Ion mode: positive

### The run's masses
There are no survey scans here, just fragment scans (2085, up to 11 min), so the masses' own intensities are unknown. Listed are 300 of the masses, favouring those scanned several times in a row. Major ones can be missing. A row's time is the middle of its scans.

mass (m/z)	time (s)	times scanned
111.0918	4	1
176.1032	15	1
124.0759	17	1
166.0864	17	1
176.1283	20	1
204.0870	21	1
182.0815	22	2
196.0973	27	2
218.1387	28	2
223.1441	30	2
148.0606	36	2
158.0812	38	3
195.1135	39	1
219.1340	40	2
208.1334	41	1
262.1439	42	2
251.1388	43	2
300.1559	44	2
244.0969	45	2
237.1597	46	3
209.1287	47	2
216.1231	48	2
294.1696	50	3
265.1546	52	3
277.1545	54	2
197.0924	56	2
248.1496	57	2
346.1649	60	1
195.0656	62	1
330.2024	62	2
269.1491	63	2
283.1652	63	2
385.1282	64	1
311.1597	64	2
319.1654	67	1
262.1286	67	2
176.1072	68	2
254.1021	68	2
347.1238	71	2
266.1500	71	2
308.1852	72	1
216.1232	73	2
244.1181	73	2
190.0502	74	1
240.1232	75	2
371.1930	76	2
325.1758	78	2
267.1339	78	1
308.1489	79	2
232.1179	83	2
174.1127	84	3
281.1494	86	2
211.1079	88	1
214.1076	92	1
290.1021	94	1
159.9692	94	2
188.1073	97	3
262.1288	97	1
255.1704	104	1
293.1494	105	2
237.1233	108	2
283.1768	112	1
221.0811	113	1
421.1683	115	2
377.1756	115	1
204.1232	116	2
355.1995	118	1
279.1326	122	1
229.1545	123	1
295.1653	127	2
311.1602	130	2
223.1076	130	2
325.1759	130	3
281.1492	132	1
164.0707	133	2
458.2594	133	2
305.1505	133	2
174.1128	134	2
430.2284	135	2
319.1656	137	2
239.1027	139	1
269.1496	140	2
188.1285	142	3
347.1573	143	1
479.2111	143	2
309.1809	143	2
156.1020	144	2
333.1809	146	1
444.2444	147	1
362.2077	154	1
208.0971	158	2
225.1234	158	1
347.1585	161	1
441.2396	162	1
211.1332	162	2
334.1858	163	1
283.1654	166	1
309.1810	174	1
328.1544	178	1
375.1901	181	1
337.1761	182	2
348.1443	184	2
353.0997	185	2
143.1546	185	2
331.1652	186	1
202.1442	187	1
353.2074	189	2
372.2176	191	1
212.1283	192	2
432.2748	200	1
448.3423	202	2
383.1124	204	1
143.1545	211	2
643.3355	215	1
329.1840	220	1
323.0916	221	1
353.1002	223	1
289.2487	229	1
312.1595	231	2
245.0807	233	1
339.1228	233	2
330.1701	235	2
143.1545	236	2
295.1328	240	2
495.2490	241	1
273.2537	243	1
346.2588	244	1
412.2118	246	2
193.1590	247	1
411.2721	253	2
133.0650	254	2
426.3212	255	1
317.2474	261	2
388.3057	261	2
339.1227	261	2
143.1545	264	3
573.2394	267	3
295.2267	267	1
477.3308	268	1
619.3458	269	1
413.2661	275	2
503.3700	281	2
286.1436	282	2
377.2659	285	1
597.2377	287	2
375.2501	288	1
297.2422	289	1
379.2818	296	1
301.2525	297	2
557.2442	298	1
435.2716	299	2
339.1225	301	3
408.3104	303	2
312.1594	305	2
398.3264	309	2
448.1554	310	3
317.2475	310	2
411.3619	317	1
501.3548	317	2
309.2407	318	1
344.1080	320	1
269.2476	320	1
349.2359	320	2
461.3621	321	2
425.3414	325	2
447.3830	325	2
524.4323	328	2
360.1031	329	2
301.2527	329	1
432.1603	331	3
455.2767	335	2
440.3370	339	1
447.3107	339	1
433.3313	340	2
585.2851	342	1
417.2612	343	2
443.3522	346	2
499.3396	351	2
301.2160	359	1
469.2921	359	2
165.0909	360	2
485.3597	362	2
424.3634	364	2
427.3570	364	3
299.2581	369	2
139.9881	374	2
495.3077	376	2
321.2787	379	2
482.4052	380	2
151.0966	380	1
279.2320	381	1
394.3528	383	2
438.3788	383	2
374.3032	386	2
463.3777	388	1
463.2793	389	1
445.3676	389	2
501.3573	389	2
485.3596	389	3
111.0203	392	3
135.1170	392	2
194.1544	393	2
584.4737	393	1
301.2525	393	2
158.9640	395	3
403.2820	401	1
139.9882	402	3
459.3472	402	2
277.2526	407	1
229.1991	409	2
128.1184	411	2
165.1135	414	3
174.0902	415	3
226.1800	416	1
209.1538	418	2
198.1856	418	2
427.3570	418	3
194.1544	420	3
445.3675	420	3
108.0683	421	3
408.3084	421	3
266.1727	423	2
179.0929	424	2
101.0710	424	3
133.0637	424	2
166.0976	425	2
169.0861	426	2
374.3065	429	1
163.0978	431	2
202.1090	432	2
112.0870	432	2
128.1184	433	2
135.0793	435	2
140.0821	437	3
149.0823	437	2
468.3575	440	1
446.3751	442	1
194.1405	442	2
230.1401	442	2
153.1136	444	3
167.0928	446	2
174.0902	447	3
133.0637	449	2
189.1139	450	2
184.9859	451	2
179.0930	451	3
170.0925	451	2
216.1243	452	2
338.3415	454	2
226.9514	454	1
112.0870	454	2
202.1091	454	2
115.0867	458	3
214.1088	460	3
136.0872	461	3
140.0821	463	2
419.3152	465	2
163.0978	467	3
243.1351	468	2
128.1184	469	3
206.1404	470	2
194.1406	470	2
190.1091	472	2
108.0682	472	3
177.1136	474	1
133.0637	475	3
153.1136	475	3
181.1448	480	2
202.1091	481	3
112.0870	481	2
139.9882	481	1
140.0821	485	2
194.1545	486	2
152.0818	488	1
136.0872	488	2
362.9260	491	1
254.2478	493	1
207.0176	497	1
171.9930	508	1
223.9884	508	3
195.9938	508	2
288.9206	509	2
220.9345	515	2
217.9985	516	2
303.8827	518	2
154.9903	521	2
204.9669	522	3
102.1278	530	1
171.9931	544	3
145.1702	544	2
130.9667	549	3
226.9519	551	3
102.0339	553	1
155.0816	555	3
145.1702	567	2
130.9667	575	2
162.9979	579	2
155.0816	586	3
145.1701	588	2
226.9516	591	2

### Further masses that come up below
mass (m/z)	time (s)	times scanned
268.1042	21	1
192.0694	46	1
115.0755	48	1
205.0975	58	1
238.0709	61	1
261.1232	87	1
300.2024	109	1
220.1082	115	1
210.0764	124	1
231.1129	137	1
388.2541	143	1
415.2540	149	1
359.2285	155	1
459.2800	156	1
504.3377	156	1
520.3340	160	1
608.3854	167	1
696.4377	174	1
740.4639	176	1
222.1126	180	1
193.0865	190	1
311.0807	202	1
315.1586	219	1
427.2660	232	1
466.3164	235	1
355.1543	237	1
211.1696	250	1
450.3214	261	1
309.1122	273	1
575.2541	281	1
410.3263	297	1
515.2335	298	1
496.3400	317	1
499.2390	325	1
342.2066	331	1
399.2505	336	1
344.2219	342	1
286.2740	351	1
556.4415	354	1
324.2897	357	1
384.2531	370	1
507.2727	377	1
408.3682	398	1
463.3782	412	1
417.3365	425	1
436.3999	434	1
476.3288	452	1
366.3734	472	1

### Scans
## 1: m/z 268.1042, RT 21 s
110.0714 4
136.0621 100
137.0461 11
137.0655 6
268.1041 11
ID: [M+H]+ of C10H13N5O4: Adenosine, Nc1ncnc2c1ncn2C1OC(CO)C(O)C1O.
Ranked candidates for C10H13N5O4 [M+H]+: Adenosine, Nc1ncnc2c1ncn2C1OC(CO)C(O)C1O 92%; other 8%
Peak assignments: 136.0621: C5H6N5+ protonated adenine; 137.0461: C5H5N4O+ loss of C5H9NO3; 268.1041: precursor

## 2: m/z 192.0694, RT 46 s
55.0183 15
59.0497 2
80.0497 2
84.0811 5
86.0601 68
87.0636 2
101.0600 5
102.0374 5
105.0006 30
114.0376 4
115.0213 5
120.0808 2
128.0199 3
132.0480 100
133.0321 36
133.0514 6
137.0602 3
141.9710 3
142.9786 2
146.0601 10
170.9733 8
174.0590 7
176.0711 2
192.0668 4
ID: Likely 3-(2-acetamidoethylsulfanyl)propanoic acid, CC(=O)NCCSCCC(=O)O (C7H13NO3S, [M+H]+).
Ranked candidates for C7H13NO3S [M+H]+: 3-(2-acetamidoethylsulfanyl)propanoic acid, CC(=O)NCCSCCC(=O)O 72%; other 28%
Peak assignments: 55.0183: C3H3O+ loss of C4H11NO2S; 84.0811: C5H10N+ loss of C2H4O3S; 86.0601: C4H8NO+ (*CCNC(C)=O); 101.0600: C5H9O2+ loss of C2H5NOS; 102.0374: C4H8NS+ loss of C3H6O3; 105.0006: C3H5O2S+ loss of C4H9NO; 115.0213: C5H7OS+ loss of C2H7NO2; 132.0480: C5H10NOS+ (*CSCCNC(C)=O); 133.0321: C5H9O2S+ (*CCSCCC(=O)O); 174.0590: C7H12NO2S+ loss of H2O

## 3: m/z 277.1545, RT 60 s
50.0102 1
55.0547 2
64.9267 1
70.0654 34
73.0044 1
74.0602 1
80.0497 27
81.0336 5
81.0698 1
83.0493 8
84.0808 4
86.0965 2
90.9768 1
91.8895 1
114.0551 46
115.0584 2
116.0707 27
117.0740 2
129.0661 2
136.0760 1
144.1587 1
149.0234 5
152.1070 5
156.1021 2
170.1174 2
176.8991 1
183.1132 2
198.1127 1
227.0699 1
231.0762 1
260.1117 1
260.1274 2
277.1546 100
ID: Tentatively O=C(O)C1CCCN1C(=O)CCCC[n+]1ccccc1 (C15H21N2O3, [M]+).
Ranked candidates for C15H21N2O3 [M]+: O=C(O)C1CCCN1C(=O)CCCC[n+]1ccccc1 69%; other 31%
Peak assignments: 55.0547: C4H7+; 70.0654: C4H8N+; 80.0497: C5H6N+ loss of C10H15NO3; 81.0336: C5H5O+ loss of C10H16N2O2; 83.0493: C5H7O+ loss of C10H14N2O2; 84.0808: C5H10N+ loss of C10H11NO3; 86.0965: C5H12N+ loss of C10H9NO3; 114.0551: C5H8NO2+ loss of C10H13NO; 116.0707: C5H10NO2+ loss of C10H11NO; 129.0661: C5H9N2O2+ loss of C10H12O; 149.0234: C8H5O3+ loss of C7H16N2; 152.1070: C9H14NO+ loss of C6H7NO2; 170.1174: C9H16NO2+ loss of C6H5NO; 183.1132: C9H15N2O2+ loss of C6H6O; 277.1546: precursor

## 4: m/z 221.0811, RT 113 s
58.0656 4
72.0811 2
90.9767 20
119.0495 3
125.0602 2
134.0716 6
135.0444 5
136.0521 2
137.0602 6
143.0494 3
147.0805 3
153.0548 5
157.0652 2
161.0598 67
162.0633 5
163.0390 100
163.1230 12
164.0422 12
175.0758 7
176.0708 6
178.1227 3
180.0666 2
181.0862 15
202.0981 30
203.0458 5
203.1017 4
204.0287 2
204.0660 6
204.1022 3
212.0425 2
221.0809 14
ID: Tentatively hispolon, CC(=O)C=C(O)C=Cc1ccc(O)c(O)c1 (C12H12O4, [M+H]+).
Ranked candidates for C12H12O4 [M+H]+: hispolon, CC(=O)C=C(O)C=Cc1ccc(O)c(O)c1 64%; other 36%
Peak assignments: 135.0444: C8H7O2+ loss of C4H6O2; 137.0602: C8H9O2+ loss of C4H4O2; 153.0548: C8H9O3+ loss of C4H4O; 161.0598: C10H9O2+ loss of C2H4O2; 163.0390: C9H7O3+ loss of C3H6O; 175.0758: C11H11O2+ loss of CH2O2; 221.0809: precursor

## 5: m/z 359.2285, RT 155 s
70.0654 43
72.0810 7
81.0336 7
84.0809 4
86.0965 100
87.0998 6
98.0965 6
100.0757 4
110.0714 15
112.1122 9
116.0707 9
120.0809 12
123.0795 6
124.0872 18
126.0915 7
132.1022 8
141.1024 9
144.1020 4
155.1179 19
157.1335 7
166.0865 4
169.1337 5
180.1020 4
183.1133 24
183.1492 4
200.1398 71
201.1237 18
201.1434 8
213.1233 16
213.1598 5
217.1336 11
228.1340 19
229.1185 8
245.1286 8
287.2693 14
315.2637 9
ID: [M+H]+ of C16H30N4O5; a weak lead is Asn-Leu-Ile, CCC(C)C(NC(=O)C(CC(C)C)NC(=O)C(N)CC(N)=O)C(=O)O or something close to it.
Peak assignments: 70.0654: C4H8N+; 72.0810: C4H10N+; 81.0336: C5H5O+; 84.0809: C5H10N+; 86.0965: C5H12N+; 98.0965: C6H12N+; 100.0757: C5H10NO+; 110.0714: C5H8N3+; 112.1122: C7H14N+; 116.0707: C5H10NO2+; 120.0809: C8H10N+; 124.0872: C6H10N3+; 126.0915: C7H12NO+; 132.1022: C6H14NO2+; 141.1024: C7H13N2O+; 144.1020: C7H14NO2+; 155.1179: C8H15N2O+; 157.1335: C8H17N2O+; 166.0865: C9H12NO2+ loss of C7H19N3O3; 169.1337: C9H17N2O+ loss of C7H14N2O4; 180.1020: C10H14NO2+ loss of C6H17N3O3; 183.1133: C9H15N2O2+ loss of C7H16N2O3; 183.1492: C10H19N2O+ loss of C6H12N2O4; 200.1398: C9H18N3O2+ loss of C7H13NO3; 201.1237: C9H17N2O3+ loss of C7H14N2O2; 213.1233: C10H17N2O3+ loss of C6H14N2O2; 213.1598: C11H21N2O2+ loss of C5H10N2O3; 217.1336: C13H17N2O+; 228.1340: C10H18N3O3+ loss of C6H13NO2; 229.1185: C10H17N2O4+ loss of C6H14N2O; 245.1286: C14H17N2O2+

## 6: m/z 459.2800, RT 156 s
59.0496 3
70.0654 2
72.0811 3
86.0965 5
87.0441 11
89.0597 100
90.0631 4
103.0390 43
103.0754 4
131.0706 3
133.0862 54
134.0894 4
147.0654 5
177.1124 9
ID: Likely decaethylene glycol, OCCOCCOCCOCCOCCOCCOCCOCCOCCOCCO (C20H42O11, [M+H]+).
Ranked candidates for C20H42O11 [M+H]+: decaethylene glycol, OCCOCCOCCOCCOCCOCCOCCOCCOCCOCCO 79%; other 21%
Peak assignments: 87.0441: C4H7O2+; 89.0597: C4H9O2+ (*CCOCCO); 103.0390: C4H7O3+; 103.0754: C5H11O2+; 133.0862: C6H13O3+ (*CCOCCOCCO); 147.0654: C6H11O4+; 177.1124: C8H17O4+ (*CCOCCOCCOCCO)

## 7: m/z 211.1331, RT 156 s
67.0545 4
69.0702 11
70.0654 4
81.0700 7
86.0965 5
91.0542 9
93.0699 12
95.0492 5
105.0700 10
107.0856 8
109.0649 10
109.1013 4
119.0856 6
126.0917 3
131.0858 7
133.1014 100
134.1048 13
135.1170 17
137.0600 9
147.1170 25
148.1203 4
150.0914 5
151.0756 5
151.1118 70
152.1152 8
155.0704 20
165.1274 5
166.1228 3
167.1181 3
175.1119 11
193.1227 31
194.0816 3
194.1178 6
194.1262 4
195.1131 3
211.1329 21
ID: [M+H]+ of Jasmonic acid (C12H18O3); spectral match. CCC=CCC1C(=O)CCC1CC(=O)O.
Peak assignments: 67.0545: C5H7+ loss of C7H12O3; 69.0702: C5H9+ (*CC=CCC); 81.0700: C6H9+ loss of C6H10O3; 91.0542: C7H7+ loss of C5H12O3; 93.0699: C7H9+ loss of C5H10O3; 95.0492: C6H7O+ loss of C6H12O2; 105.0700: C8H9+ loss of C4H10O3; 107.0856: C8H11+ loss of C4H8O3; 109.0649: C7H9O+ loss of C5H10O2; 109.1013: C8H13+ loss of C4H6O3; 119.0856: C9H11+ loss of C3H8O3; 131.0858: C10H11+; 133.1014: C10H13+ loss of C2H6O3; 137.0600: C8H9O2+ loss of C4H10O; 147.1170: C11H15+ loss of CH2O2 + H2O; 151.0756: C9H11O2+ loss of C3H8O; 151.1118: C10H15O+ (*C1CCC(=O)C1CC=CCC); 155.0704: C8H11O3+ (*CC1C(=O)CCC1CC(=O)O); 165.1274: C11H17O+ loss of CH2O2; 175.1119: C12H15O+ loss of 2 H2O; 193.1227: C12H17O2+ loss of H2O; 211.1329: precursor

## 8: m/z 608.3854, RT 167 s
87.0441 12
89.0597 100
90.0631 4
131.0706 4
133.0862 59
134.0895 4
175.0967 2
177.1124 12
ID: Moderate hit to HO-PEG13-OH, OCCOCCOCCOCCOCCOCCOCCOCCOCCOCCOCCOCCOCCO; C26H54O14 as [M+NH4]+. The formula is firmer than the structure.
Peak assignments: 87.0441: C4H7O2+; 89.0597: C4H9O2+; 133.0862: C6H13O3+; 177.1124: C8H17O4+

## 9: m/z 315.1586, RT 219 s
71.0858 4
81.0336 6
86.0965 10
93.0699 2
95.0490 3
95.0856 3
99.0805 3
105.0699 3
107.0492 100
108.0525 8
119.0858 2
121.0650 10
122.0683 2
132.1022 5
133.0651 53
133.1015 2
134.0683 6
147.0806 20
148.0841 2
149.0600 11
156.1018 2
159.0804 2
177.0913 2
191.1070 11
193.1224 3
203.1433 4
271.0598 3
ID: Tentatively Platyphyllonol, O=C(CCc1ccc(O)cc1)CC(O)CCc1ccc(O)cc1 (C19H22O4, [M+H]+).
Ranked candidates for C19H22O4 [M+H]+: Platyphyllonol, O=C(CCc1ccc(O)cc1)CC(O)CCc1ccc(O)cc1 51%; other 49%
Peak assignments: 81.0336: C5H5O+; 107.0492: C7H7O+; 121.0650: C8H9O+ loss of C11H14O3; 133.0651: C9H9O+ loss of C10H14O3; 147.0806: C10H11O+ loss of C9H12O3; 149.0600: C9H9O2+ loss of C10H14O2; 191.1070: C12H15O2+ loss of C7H8O2

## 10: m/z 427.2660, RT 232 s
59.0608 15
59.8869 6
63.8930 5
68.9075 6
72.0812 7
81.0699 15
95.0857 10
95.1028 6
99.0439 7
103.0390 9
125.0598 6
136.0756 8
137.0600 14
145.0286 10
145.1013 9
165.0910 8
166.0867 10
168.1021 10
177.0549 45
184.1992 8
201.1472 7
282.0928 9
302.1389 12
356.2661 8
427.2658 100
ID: A weak lead: MG 18:1;O3, C21H40O7, [M+Na]+. This ion alone may not settle the call.
Peak assignments: 81.0699: C6H9+; 95.0857: C7H11+; 99.0439: C5H7O2+; 103.0390: C4H7O3+; 125.0598: C7H9O2+; 137.0600: C8H9O2+; 145.0286: C9H5O2+; 145.1013: C11H13+; 165.0910: C10H13O2+; 177.0549: C10H9O3+; 427.2658: precursor

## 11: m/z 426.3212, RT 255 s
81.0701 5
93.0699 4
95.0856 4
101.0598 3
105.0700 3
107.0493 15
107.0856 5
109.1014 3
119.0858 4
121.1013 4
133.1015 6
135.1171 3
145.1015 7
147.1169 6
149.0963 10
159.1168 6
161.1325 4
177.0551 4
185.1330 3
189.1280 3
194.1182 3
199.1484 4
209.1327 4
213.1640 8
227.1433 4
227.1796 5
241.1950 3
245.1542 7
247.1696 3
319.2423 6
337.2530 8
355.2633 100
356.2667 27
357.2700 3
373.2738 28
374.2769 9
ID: [M+NH4]+ of C24H40O5. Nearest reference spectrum cholic acid, CC(CCC(=O)O)C1CCC2C3C(O)CC4CC(O)CCC4(C)C3CC(O)C12C; the fit is partial, so an isomer is as likely.
Peak assignments: 81.0701: C6H9+; 93.0699: C7H9+; 95.0856: C7H11+; 101.0598: C5H9O2+; 105.0700: C8H9+; 107.0856: C8H11+; 119.0858: C9H11+; 121.1013: C9H13+; 133.1015: C10H13+; 135.1171: C10H15+; 145.1015: C11H13+; 147.1169: C11H15+; 159.1168: C12H15+; 161.1325: C12H17+; 185.1330: C14H17+; 199.1484: C15H19+; 209.1327: C16H17+; 213.1640: C16H21+; 227.1433: C16H19O+; 227.1796: C17H23+; 337.2530: C24H33O+; 355.2633: C24H35O2+; 373.2738: C24H37O3+ loss of 2 H2O + NH3

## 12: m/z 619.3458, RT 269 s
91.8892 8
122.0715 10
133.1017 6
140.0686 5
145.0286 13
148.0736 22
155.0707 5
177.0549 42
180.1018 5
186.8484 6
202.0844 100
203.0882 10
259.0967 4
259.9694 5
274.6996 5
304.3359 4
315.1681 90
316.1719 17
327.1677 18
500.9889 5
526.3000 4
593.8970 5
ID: Likely Stercobilinogen, CCC1C(=O)NC(Cc2[nH]c(Cc3[nH]c(CC4NC(=O)C(C)C4CC)c(C)c3CCC(=O)O)c(CCC(=O)O)c2C)C1C (C33H48N4O6, [M+Na]+).
Ranked candidates for C33H48N4O6 [M+Na]+: Stercobilinogen, CCC1C(=O)NC(Cc2[nH]c(Cc3[nH]c(CC4NC(=O)C(C)C4CC)c(C)c3CCC(=O)O)c(CCC(=O)O)c2C)C1C 74%; other 26%
Peak assignments: 122.0715: C6H8N3+; 133.1017: C10H13+; 140.0686: C5H11NNaO2+; 145.0286: C9H5O2+; 148.0736: C7H11NNaO+; 155.0707: C8H11O3+; 177.0549: C10H9O3+; 180.1018: C10H14NO2+; 202.0844: C10H13NNaO2+; 259.0967: C15H15O4+; 315.1681: C16H24N2NaO3+

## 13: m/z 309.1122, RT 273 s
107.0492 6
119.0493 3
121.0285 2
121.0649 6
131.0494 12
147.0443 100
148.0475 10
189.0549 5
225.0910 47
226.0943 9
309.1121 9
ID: [M+H]+ of Bisdemethoxycurcumin (C19H16O4); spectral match. O=C(C=Cc1ccc(O)cc1)CC(=O)C=Cc1ccc(O)cc1 Ambiguous: 5-hydroxy-1,7-bis(4-hydroxyphenyl)hepta-1,4,6-trien-3-one (O=C(C=Cc1ccc(O)cc1)C=C(O)C=Cc1ccc(O)cc1) fits too.
Peak assignments: 107.0492: C7H7O+; 119.0493: C8H7O+ loss of C11H10O3; 121.0285: C7H5O2+ loss of C12H12O2; 121.0649: C8H9O+ loss of C11H8O3; 131.0494: C9H7O+ loss of C10H10O3; 147.0443: C9H7O2+ loss of C10H10O2; 189.0549: C11H9O3+ loss of C8H8O; 225.0910: C15H13O2+ loss of C4H4O2; 309.1121: precursor

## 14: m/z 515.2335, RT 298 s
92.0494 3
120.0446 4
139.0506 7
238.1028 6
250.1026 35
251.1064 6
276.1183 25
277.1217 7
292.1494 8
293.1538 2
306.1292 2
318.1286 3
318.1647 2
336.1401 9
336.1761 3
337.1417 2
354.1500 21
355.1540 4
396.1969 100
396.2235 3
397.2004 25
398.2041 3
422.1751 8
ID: Likely CC(C)c1c(C(=O)Nc2ccccc2)c(-c2ccccc2)c(-c2ccc(F)cc2)n1CCC(O)CC(=O)O (C31H31FN2O4, [M+H]+).
Ranked candidates for C31H31FN2O4 [M+H]+: CC(C)c1c(C(=O)Nc2ccccc2)c(-c2ccccc2)c(-c2ccc(F)cc2)n1CCC(O)CC(=O)O 71%; other 29%
Peak assignments: 120.0446: C7H6NO+ (*C(=O)Nc1ccccc1); 238.1028: C16H13FN+; 250.1026: C17H13FN+; 276.1183: C19H15FN+; 292.1494: C20H19FN+; 336.1401: C21H19FNO2+ loss of C10H13NO2; 422.1751: C28H24NO3+ loss of C3H8FNO

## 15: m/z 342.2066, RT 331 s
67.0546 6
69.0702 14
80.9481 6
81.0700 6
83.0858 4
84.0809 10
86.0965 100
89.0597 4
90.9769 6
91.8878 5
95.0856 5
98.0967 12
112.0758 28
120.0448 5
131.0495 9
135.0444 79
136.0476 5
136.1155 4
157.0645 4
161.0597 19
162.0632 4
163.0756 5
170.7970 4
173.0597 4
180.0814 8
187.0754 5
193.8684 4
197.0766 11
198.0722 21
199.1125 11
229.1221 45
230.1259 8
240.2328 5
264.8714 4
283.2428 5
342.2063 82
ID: [M+H]+ of C21H27NO3. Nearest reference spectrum Pipernonaline, O=C(C=CCCCCC=Cc1ccc2c(c1)OCO2)N1CCCCC1; the fit is partial, so an isomer is as likely.
Peak assignments: 67.0546: C5H7+; 69.0702: C5H9+; 81.0700: C6H9+; 84.0809: C5H10N+; 86.0965: C5H12N+; 98.0967: C6H12N+; 112.0758: C6H10NO+; 131.0495: C9H7O+; 135.0444: C8H7O2+; 157.0645: C11H9O+ loss of C10H19NO2; 161.0597: C10H9O2+ loss of C11H19NO; 173.0597: C11H9O2+ loss of C10H19NO; 187.0754: C12H11O2+ loss of C9H17NO; 199.1125: C14H15O+ loss of C7H13NO2; 229.1221: C15H17O2+ loss of C6H11NO; 342.2063: precursor

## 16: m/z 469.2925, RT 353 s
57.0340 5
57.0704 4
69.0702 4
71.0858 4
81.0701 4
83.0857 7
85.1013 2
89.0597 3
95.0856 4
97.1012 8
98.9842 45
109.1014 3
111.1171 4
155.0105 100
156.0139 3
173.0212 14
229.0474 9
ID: [M+H]+ of LPG O-16:1, C22H45O8P.
Peak assignments: 57.0340: C3H5O+; 57.0704: C4H9+; 69.0702: C5H9+; 83.0857: C6H11+; 97.1012: C7H13+; 98.9842: H4O4P+; 155.0105: C3H8O5P+; 173.0212: C3H10O6P+; 229.0474: C6H14O7P+

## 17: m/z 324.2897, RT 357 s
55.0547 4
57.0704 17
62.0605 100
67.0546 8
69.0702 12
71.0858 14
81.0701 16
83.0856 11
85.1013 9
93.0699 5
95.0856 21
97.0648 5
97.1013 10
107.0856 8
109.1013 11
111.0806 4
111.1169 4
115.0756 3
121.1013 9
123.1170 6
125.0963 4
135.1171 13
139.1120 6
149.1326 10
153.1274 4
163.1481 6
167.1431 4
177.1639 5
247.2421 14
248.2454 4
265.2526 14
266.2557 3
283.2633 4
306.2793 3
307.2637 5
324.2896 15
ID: Fragments are those of a N-acylethanolamine. Mass fits NAE 18:2, C20H37NO2, as [M+H]+.
Peak assignments: 55.0547: C4H7+; 57.0704: C4H9+; 62.0605: C2H8NO+; 67.0546: C5H7+; 69.0702: C5H9+; 71.0858: C5H11+; 81.0701: C6H9+; 83.0856: C6H11+; 85.1013: C6H13+; 93.0699: C7H9+; 95.0856: C7H11+; 97.0648: C6H9O+; 97.1013: C7H13+; 107.0856: C8H11+; 109.1013: C8H13+; 121.1013: C9H13+; 123.1170: C9H15+; 125.0963: C8H13O+ loss of C12H25NO; 135.1171: C10H15+ loss of C10H23NO2; 139.1120: C9H15O+ loss of C11H23NO; 149.1326: C11H17+ loss of C9H21NO2; 153.1274: C10H17O+ loss of C10H21NO; 163.1481: C12H19+ loss of C8H19NO2; 177.1639: C13H21+ loss of C7H17NO2; 247.2421: C18H31+ loss of C2H7NO2; 265.2526: C18H33O+ loss of C2H5NO; 307.2637: C20H35O2+ loss of NH3; 324.2896: precursor

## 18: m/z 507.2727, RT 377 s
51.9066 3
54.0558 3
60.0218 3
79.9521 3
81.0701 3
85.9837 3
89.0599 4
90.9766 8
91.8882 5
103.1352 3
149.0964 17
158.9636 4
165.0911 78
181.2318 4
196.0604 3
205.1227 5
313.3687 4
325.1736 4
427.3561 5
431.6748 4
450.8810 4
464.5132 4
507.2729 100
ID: Likely CCCc1ccc(C2OC(C(O)CO)C3OC(c4ccc(CCC)cc4)OC(CCC)C3O2)cc1 (C29H40O6, [M+Na]+). This ion alone may not settle the call.
Peak assignments: 81.0701: C6H9+; 149.0964: C10H13O+; 165.0911: C10H13O2+; 205.1227: C13H17O2+; 507.2729: precursor

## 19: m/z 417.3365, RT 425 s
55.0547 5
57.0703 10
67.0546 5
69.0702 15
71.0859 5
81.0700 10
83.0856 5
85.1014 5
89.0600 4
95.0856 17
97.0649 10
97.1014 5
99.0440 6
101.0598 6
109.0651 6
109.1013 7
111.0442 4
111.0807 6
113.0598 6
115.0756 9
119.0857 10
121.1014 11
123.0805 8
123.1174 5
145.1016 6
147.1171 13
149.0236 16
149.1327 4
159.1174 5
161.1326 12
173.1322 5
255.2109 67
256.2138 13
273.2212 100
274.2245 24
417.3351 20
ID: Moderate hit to Tigogenin, C1(C)CCC2(OC1)OC1CC3C4CCC5CC(O)CCC5(C)C4CCC3(C)C1C2C; C27H44O3 as [M+H]+. The formula is firmer than the structure.
Peak assignments: 69.0702: C5H9+; 81.0700: C6H9+; 95.0856: C7H11+; 97.0649: C6H9O+; 109.1013: C8H13+; 115.0756: C6H11O2+; 121.1014: C9H13+; 145.1016: C11H13+; 147.1171: C11H15+; 159.1174: C12H15+; 161.1326: C12H17+; 173.1322: C13H17+; 255.2109: C19H27+ loss of C8H18O3; 273.2212: C19H29O+ loss of C8H16O2; 417.3351: precursor

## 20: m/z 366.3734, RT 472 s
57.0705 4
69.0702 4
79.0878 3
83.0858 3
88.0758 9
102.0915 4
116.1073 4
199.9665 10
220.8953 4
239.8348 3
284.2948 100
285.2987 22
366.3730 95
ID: [M+H]+ of C24H47NO; probably N-cyclohexyloctadecanamide, CCCCCCCCCCCCCCCCCC(=O)NC1CCCCC1 or a near isomer.
Peak assignments: 57.0705: C4H9+; 69.0702: C5H9+; 88.0758: C4H10NO+; 102.0915: C5H12NO+; 284.2948: C18H38NO+ loss of C6H10; 366.3730: precursor

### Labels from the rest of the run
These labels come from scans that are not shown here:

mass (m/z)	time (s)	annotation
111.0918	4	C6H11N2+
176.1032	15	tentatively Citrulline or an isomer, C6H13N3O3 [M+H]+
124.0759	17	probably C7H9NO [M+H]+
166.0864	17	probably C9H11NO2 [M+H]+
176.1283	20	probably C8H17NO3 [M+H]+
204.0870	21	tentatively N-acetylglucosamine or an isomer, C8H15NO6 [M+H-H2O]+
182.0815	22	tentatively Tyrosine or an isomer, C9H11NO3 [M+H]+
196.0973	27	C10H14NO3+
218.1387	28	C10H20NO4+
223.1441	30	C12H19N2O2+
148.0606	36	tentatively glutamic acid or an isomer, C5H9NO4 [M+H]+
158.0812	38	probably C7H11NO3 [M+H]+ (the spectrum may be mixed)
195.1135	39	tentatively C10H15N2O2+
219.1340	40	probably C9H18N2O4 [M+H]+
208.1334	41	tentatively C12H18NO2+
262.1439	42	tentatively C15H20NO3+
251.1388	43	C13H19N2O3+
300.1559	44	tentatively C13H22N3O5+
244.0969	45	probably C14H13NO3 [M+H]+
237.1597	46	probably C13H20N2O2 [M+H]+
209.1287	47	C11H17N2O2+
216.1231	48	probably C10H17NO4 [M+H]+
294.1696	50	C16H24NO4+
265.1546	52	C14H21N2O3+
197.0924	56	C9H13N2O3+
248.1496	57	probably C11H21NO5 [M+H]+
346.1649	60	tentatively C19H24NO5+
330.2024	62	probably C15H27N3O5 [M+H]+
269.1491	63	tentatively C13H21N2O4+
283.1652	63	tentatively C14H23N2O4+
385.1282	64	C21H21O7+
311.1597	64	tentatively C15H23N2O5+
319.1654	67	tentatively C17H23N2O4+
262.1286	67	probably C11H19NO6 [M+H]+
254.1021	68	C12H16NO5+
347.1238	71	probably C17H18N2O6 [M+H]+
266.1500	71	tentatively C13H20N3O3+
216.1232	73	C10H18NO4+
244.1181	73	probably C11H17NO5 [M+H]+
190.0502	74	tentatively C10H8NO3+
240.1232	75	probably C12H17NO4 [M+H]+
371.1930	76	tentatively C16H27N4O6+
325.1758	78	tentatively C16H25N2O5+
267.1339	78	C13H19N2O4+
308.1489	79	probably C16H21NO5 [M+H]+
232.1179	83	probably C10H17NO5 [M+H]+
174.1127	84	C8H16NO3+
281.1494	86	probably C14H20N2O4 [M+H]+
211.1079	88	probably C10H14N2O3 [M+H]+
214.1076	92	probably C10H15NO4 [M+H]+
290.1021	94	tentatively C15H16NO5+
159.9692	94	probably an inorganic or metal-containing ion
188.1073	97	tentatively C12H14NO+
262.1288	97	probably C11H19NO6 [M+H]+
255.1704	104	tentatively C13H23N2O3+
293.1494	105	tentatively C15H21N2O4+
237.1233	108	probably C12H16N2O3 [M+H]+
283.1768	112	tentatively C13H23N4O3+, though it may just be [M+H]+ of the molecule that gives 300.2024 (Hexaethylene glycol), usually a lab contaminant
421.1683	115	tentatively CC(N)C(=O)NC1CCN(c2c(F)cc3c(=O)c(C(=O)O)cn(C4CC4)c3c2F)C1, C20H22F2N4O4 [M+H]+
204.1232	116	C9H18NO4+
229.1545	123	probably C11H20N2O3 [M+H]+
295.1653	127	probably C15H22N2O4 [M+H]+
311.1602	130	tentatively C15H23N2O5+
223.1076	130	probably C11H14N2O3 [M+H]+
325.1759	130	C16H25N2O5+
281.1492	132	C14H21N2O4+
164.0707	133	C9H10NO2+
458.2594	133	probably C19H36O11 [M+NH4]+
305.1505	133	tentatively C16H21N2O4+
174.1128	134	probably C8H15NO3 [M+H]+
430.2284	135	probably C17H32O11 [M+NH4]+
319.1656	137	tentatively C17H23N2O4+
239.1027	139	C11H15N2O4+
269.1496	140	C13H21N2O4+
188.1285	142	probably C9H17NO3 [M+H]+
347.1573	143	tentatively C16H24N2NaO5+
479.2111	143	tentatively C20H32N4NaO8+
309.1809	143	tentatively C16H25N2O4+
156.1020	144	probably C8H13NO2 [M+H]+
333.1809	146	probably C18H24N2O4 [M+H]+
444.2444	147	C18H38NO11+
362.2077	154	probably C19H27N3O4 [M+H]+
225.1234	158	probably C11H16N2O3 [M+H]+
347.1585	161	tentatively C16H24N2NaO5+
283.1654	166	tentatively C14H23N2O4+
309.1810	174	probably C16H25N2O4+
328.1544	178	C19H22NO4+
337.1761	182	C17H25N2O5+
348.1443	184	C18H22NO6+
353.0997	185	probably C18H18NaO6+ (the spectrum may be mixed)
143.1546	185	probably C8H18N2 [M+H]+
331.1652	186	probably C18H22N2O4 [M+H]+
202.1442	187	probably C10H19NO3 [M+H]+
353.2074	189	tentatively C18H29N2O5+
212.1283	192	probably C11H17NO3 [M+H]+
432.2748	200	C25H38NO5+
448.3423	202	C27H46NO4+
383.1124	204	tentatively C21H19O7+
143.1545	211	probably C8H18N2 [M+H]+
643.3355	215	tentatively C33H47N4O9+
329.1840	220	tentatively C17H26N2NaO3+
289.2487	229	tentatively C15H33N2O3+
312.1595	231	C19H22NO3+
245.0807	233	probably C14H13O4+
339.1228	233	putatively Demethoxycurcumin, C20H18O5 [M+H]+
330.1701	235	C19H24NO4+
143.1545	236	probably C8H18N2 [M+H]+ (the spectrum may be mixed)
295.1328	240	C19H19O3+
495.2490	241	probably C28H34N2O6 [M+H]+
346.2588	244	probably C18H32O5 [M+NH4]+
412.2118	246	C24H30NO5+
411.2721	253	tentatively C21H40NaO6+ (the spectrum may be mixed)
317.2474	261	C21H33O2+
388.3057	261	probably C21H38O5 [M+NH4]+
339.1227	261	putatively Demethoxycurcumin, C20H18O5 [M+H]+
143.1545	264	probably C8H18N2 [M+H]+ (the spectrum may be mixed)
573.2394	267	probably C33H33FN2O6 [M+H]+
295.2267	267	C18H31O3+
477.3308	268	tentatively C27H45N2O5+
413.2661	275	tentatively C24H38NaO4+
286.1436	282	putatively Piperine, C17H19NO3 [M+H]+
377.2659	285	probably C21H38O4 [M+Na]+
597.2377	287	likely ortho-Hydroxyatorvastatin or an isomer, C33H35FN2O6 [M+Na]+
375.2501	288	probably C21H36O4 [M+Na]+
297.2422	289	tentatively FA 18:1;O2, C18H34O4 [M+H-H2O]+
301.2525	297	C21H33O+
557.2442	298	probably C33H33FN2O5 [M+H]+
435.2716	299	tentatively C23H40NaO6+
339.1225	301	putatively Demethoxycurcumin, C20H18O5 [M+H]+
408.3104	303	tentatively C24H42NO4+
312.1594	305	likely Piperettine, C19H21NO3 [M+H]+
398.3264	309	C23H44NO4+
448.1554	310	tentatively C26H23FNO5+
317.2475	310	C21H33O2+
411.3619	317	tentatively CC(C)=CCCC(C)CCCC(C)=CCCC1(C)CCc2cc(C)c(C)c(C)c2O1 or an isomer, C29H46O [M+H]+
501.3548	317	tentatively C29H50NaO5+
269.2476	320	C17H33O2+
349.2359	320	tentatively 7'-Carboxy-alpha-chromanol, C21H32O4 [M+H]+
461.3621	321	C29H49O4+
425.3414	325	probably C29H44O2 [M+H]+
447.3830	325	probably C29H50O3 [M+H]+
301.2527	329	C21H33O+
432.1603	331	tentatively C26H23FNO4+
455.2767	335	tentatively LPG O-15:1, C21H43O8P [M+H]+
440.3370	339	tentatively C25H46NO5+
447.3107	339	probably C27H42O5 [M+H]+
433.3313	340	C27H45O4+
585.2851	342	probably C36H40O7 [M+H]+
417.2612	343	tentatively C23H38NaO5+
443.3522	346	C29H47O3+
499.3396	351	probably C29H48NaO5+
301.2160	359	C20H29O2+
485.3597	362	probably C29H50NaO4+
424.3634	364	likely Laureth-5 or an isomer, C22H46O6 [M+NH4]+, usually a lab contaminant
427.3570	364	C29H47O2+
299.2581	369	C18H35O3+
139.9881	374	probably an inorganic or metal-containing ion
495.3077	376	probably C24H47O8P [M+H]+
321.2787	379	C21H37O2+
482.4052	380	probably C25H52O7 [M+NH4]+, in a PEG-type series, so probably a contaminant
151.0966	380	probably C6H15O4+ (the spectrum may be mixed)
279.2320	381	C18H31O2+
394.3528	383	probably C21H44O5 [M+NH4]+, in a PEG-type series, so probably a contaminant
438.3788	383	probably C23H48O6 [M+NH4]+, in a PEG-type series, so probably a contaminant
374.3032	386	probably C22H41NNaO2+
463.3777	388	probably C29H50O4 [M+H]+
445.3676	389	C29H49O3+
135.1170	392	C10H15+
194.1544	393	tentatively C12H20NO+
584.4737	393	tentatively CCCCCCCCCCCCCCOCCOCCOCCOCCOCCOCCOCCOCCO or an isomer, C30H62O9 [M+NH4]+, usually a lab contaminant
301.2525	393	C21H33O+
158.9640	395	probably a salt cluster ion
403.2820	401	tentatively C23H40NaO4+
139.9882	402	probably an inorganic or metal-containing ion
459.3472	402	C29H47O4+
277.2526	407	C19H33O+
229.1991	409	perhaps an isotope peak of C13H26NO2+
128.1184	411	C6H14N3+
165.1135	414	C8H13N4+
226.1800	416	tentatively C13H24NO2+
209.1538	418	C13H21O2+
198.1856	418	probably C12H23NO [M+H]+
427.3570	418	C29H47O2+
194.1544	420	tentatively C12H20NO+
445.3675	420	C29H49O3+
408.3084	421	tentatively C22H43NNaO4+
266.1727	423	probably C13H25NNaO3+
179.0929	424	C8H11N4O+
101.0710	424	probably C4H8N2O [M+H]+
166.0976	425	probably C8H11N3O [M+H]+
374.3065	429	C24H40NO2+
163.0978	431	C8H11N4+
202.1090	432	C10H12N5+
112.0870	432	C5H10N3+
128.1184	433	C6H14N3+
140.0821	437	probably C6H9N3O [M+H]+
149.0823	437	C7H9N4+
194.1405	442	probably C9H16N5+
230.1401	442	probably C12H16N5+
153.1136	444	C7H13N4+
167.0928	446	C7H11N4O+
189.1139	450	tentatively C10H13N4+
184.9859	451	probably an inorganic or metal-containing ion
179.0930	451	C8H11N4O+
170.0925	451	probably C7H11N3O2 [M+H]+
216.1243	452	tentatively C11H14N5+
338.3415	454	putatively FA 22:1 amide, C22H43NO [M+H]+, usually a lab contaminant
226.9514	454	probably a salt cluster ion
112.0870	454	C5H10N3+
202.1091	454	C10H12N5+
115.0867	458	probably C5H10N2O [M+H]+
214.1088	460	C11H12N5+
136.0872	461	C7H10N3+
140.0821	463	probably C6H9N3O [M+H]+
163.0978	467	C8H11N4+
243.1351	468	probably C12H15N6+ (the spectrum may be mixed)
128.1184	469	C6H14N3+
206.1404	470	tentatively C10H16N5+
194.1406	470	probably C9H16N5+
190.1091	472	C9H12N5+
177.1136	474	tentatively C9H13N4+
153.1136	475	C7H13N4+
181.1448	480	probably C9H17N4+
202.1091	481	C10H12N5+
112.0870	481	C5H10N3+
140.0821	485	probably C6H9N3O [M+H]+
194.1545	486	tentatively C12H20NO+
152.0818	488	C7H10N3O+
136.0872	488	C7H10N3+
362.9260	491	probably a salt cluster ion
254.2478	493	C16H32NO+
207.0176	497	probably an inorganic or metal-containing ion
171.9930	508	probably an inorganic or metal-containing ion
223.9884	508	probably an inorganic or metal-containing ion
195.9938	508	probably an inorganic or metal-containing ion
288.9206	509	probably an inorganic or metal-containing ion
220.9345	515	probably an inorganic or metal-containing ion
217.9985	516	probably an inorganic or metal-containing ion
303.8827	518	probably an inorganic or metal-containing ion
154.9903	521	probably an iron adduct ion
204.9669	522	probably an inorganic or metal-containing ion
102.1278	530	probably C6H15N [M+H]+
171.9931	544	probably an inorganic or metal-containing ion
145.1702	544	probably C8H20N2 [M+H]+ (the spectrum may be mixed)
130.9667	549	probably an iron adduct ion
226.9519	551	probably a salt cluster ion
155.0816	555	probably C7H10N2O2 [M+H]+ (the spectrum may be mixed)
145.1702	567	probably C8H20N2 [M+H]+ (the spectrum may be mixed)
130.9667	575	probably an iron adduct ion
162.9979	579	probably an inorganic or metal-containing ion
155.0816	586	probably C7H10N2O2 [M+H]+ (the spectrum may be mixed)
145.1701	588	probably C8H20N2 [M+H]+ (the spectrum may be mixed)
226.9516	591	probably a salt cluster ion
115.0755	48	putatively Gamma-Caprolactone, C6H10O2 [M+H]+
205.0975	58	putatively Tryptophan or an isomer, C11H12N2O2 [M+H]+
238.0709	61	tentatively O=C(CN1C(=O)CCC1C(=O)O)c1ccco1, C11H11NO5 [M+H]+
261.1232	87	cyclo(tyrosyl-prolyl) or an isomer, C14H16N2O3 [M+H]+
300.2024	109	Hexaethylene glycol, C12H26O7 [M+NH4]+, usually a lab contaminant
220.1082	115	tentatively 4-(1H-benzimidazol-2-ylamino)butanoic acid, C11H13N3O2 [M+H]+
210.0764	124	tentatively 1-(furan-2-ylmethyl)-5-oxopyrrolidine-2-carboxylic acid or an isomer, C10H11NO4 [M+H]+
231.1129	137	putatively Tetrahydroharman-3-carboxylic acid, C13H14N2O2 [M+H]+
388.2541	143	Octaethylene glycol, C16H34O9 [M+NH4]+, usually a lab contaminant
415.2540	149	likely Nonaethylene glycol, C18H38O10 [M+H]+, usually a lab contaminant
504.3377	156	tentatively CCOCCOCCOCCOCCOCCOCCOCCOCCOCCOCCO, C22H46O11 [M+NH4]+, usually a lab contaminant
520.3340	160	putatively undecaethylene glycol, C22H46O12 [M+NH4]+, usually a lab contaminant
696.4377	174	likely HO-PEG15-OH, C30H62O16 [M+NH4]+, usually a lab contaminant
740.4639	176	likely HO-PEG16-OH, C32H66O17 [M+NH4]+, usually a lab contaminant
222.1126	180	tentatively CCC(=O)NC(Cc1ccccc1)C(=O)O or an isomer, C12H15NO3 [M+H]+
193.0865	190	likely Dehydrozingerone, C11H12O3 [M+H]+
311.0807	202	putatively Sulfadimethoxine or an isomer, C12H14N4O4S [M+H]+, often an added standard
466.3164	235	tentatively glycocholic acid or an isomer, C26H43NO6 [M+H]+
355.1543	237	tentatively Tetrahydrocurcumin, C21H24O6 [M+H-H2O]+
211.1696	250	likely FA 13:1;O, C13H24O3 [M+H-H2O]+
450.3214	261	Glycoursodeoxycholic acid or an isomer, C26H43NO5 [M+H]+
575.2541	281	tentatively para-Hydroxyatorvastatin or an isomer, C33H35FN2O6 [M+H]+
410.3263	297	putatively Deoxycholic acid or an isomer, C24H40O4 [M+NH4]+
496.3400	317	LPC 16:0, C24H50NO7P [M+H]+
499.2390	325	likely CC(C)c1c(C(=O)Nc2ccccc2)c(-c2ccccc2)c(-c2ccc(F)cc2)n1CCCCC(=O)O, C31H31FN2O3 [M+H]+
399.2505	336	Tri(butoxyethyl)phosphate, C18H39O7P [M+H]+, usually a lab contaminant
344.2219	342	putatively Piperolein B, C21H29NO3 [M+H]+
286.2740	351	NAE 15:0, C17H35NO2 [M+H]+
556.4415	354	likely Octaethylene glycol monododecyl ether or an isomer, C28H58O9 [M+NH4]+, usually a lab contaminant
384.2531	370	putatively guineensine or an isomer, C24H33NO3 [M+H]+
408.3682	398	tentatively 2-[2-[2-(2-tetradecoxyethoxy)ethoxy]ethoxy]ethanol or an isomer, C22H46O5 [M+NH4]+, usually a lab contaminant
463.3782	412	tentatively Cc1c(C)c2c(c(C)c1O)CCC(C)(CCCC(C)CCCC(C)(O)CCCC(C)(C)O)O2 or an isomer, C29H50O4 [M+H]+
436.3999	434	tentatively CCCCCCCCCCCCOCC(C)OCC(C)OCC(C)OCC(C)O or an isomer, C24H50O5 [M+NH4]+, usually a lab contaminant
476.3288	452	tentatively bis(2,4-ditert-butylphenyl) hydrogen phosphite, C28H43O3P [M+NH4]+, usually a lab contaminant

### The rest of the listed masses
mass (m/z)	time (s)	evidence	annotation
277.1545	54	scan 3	tentatively O=C(O)C1CCCN1C(=O)CCCC[n+]1ccccc1, C15H21N2O3 [M]+
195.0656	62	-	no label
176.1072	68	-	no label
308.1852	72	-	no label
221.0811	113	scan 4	tentatively hispolon, C12H12O4 [M+H]+
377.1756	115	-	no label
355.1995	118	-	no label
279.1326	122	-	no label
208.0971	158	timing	probably [M+H-NH3]+ of the molecule that gives 225.1234 (C11H16N2O3)
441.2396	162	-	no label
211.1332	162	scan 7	putatively Jasmonic acid, C12H18O3 [M+H]+
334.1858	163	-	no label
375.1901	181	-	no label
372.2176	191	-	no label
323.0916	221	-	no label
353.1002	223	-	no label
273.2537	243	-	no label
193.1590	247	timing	probably [M+H-2H2O]+ of the molecule that gives 211.1696 (likely FA 13:1;O)
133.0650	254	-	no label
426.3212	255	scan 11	tentatively cholic acid or an isomer, C24H40O5 [M+NH4]+
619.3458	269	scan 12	likely Stercobilinogen, C33H48N4O6 [M+Na]+
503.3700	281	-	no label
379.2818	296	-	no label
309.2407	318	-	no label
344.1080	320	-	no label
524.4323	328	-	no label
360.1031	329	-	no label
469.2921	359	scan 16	LPG O-16:1, C22H45O8P [M+H]+
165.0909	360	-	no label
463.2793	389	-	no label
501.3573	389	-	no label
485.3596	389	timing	probably [M+Na]+ of the molecule that gives 463.3777 (C29H50O4)
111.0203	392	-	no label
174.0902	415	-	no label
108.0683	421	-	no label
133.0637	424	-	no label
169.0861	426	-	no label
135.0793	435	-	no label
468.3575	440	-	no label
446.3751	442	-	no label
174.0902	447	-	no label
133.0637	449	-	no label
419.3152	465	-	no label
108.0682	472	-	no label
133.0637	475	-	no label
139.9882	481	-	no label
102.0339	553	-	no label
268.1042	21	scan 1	Adenosine, C10H13N5O4 [M+H]+
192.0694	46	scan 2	likely 3-(2-acetamidoethylsulfanyl)propanoic acid, C7H13NO3S [M+H]+
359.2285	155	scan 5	tentatively Asn-Leu-Ile or an isomer, C16H30N4O5 [M+H]+
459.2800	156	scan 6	likely decaethylene glycol, C20H42O11 [M+H]+, usually a lab contaminant
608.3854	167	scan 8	tentatively HO-PEG13-OH or an isomer, C26H54O14 [M+NH4]+, usually a lab contaminant
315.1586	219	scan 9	tentatively Platyphyllonol, C19H22O4 [M+H]+
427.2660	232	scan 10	tentatively MG 18:1;O3, C21H40O7 [M+Na]+
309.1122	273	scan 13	putatively Bisdemethoxycurcumin or an isomer, C19H16O4 [M+H]+
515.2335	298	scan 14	likely CC(C)c1c(C(=O)Nc2ccccc2)c(-c2ccccc2)c(-c2ccc(F)cc2)n1CCC(O)CC(=O)O, C31H31FN2O4 [M+H]+
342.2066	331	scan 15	tentatively Pipernonaline or an isomer, C21H27NO3 [M+H]+
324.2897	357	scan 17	NAE 18:2, C20H37NO2 [M+H]+
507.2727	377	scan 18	likely CCCc1ccc(C2OC(C(O)CO)C3OC(c4ccc(CCC)cc4)OC(CCC)C3O2)cc1, C29H40O6 [M+Na]+
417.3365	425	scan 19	tentatively Tigogenin or an isomer, C27H44O3 [M+H]+
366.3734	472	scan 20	likely N-cyclohexyloctadecanamide or an isomer, C24H47NO [M+H]+, usually a lab contaminant

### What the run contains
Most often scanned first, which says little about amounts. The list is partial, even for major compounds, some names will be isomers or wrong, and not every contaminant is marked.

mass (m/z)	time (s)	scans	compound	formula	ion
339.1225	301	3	putatively Demethoxycurcumin	C20H18O5	[M+H]+
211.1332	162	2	putatively Jasmonic acid	C12H18O3	[M+H]+
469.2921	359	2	LPG O-16:1	C22H45O8P	[M+H]+
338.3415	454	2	putatively FA 22:1 amide, usually a lab contaminant	C22H43NO	[M+H]+
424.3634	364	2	likely Laureth-5 or an isomer, usually a lab contaminant	C22H46O6	[M+NH4]+
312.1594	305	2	likely Piperettine	C19H21NO3	[M+H]+
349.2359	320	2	tentatively 7'-Carboxy-alpha-chromanol	C21H32O4	[M+H]+
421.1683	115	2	tentatively CC(N)C(=O)NC1CCN(c2c(F)cc3c(=O)c(C(=O)O)cn(C4CC4)c3c2F)C1	C20H22F2N4O4	[M+H]+
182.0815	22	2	tentatively Tyrosine or an isomer	C9H11NO3	[M+H]+
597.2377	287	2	likely ortho-Hydroxyatorvastatin or an isomer	C33H35FN2O6	[M+Na]+
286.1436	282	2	putatively Piperine	C17H19NO3	[M+H]+
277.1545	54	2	tentatively O=C(O)C1CCCN1C(=O)CCCC[n+]1ccccc1	C15H21N2O3	[M]+
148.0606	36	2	tentatively glutamic acid or an isomer	C5H9NO4	[M+H]+
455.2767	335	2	tentatively LPG O-15:1	C21H43O8P	[M+H]+
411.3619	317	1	tentatively CC(C)=CCCC(C)CCCC(C)=CCCC1(C)CCc2cc(C)c(C)c(C)c2O1 or an isomer	C29H46O	[M+H]+
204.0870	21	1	tentatively N-acetylglucosamine or an isomer	C8H15NO6	[M+H-H2O]+
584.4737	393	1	tentatively CCCCCCCCCCCCCCOCCOCCOCCOCCOCCOCCOCCOCCO or an isomer, usually a lab contaminant	C30H62O9	[M+NH4]+
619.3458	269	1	likely Stercobilinogen	C33H48N4O6	[M+Na]+
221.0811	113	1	tentatively hispolon	C12H12O4	[M+H]+
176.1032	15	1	tentatively Citrulline or an isomer	C6H13N3O3	[M+H]+
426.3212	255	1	tentatively cholic acid or an isomer	C24H40O5	[M+NH4]+
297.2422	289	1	tentatively FA 18:1;O2	C18H34O4	[M+H-H2O]+
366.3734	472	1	likely N-cyclohexyloctadecanamide or an isomer, usually a lab contaminant	C24H47NO	[M+H]+
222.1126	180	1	tentatively CCC(=O)NC(Cc1ccccc1)C(=O)O or an isomer	C12H15NO3	[M+H]+
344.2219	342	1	putatively Piperolein B	C21H29NO3	[M+H]+
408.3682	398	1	tentatively 2-[2-[2-(2-tetradecoxyethoxy)ethoxy]ethoxy]ethanol or an isomer, usually a lab contaminant	C22H46O5	[M+NH4]+
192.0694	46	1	likely 3-(2-acetamidoethylsulfanyl)propanoic acid	C7H13NO3S	[M+H]+
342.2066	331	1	tentatively Pipernonaline or an isomer	C21H27NO3	[M+H]+
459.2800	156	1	likely decaethylene glycol, usually a lab contaminant	C20H42O11	[M+H]+
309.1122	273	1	putatively Bisdemethoxycurcumin or an isomer	C19H16O4	[M+H]+
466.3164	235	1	tentatively glycocholic acid or an isomer	C26H43NO6	[M+H]+
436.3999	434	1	tentatively CCCCCCCCCCCCOCC(C)OCC(C)OCC(C)OCC(C)O or an isomer, usually a lab contaminant	C24H50O5	[M+NH4]+
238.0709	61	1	tentatively O=C(CN1C(=O)CCC1C(=O)O)c1ccco1	C11H11NO5	[M+H]+
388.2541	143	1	Octaethylene glycol, usually a lab contaminant	C16H34O9	[M+NH4]+
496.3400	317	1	LPC 16:0	C24H50NO7P	[M+H]+
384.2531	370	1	putatively guineensine or an isomer	C24H33NO3	[M+H]+
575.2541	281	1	tentatively para-Hydroxyatorvastatin or an isomer	C33H35FN2O6	[M+H]+
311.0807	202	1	putatively Sulfadimethoxine or an isomer, often an added standard	C12H14N4O4S	[M+H]+
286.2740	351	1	NAE 15:0	C17H35NO2	[M+H]+
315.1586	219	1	tentatively Platyphyllonol	C19H22O4	[M+H]+
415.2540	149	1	likely Nonaethylene glycol, usually a lab contaminant	C18H38O10	[M+H]+
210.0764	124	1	tentatively 1-(furan-2-ylmethyl)-5-oxopyrrolidine-2-carboxylic acid or an isomer	C10H11NO4	[M+H]+
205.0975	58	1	putatively Tryptophan or an isomer	C11H12N2O2	[M+H]+
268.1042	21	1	Adenosine	C10H13N5O4	[M+H]+
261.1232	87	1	cyclo(tyrosyl-prolyl) or an isomer	C14H16N2O3	[M+H]+
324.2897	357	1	NAE 18:2	C20H37NO2	[M+H]+
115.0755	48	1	putatively Gamma-Caprolactone	C6H10O2	[M+H]+
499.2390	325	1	likely CC(C)c1c(C(=O)Nc2ccccc2)c(-c2ccccc2)c(-c2ccc(F)cc2)n1CCCCC(=O)O	C31H31FN2O3	[M+H]+
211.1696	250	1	likely FA 13:1;O	C13H24O3	[M+H-H2O]+
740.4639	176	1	likely HO-PEG16-OH, usually a lab contaminant	C32H66O17	[M+NH4]+
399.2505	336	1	Tri(butoxyethyl)phosphate, usually a lab contaminant	C18H39O7P	[M+H]+
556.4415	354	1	likely Octaethylene glycol monododecyl ether or an isomer, usually a lab contaminant	C28H58O9	[M+NH4]+
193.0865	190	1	likely Dehydrozingerone	C11H12O3	[M+H]+
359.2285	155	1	tentatively Asn-Leu-Ile or an isomer	C16H30N4O5	[M+H]+
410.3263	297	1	putatively Deoxycholic acid or an isomer	C24H40O4	[M+NH4]+
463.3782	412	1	tentatively Cc1c(C)c2c(c(C)c1O)CCC(C)(CCCC(C)CCCC(C)(O)CCCC(C)(C)O)O2 or an isomer	C29H50O4	[M+H]+
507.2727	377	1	likely CCCc1ccc(C2OC(C(O)CO)C3OC(c4ccc(CCC)cc4)OC(CCC)C3O2)cc1	C29H40O6	[M+Na]+
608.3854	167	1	tentatively HO-PEG13-OH or an isomer, usually a lab contaminant	C26H54O14	[M+NH4]+
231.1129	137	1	putatively Tetrahydroharman-3-carboxylic acid	C13H14N2O2	[M+H]+
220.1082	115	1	tentatively 4-(1H-benzimidazol-2-ylamino)butanoic acid	C11H13N3O2	[M+H]+
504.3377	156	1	tentatively CCOCCOCCOCCOCCOCCOCCOCCOCCOCCOCCO, usually a lab contaminant	C22H46O11	[M+NH4]+
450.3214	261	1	Glycoursodeoxycholic acid or an isomer	C26H43NO5	[M+H]+
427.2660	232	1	tentatively MG 18:1;O3	C21H40O7	[M+Na]+
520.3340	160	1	putatively undecaethylene glycol, usually a lab contaminant	C22H46O12	[M+NH4]+
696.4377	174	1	likely HO-PEG15-OH, usually a lab contaminant	C30H62O16	[M+NH4]+
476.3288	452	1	tentatively bis(2,4-ditert-butylphenyl) hydrogen phosphite, usually a lab contaminant	C28H43O3P	[M+NH4]+
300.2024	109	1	Hexaethylene glycol, usually a lab contaminant	C12H26O7	[M+NH4]+
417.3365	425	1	tentatively Tigogenin or an isomer	C27H44O3	[M+H]+
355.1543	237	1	tentatively Tetrahydrocurcumin	C21H24O6	[M+H-H2O]+
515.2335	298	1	likely CC(C)c1c(C(=O)Nc2ccccc2)c(-c2ccccc2)c(-c2ccc(F)cc2)n1CCC(O)CC(=O)O	C31H31FN2O4	[M+H]+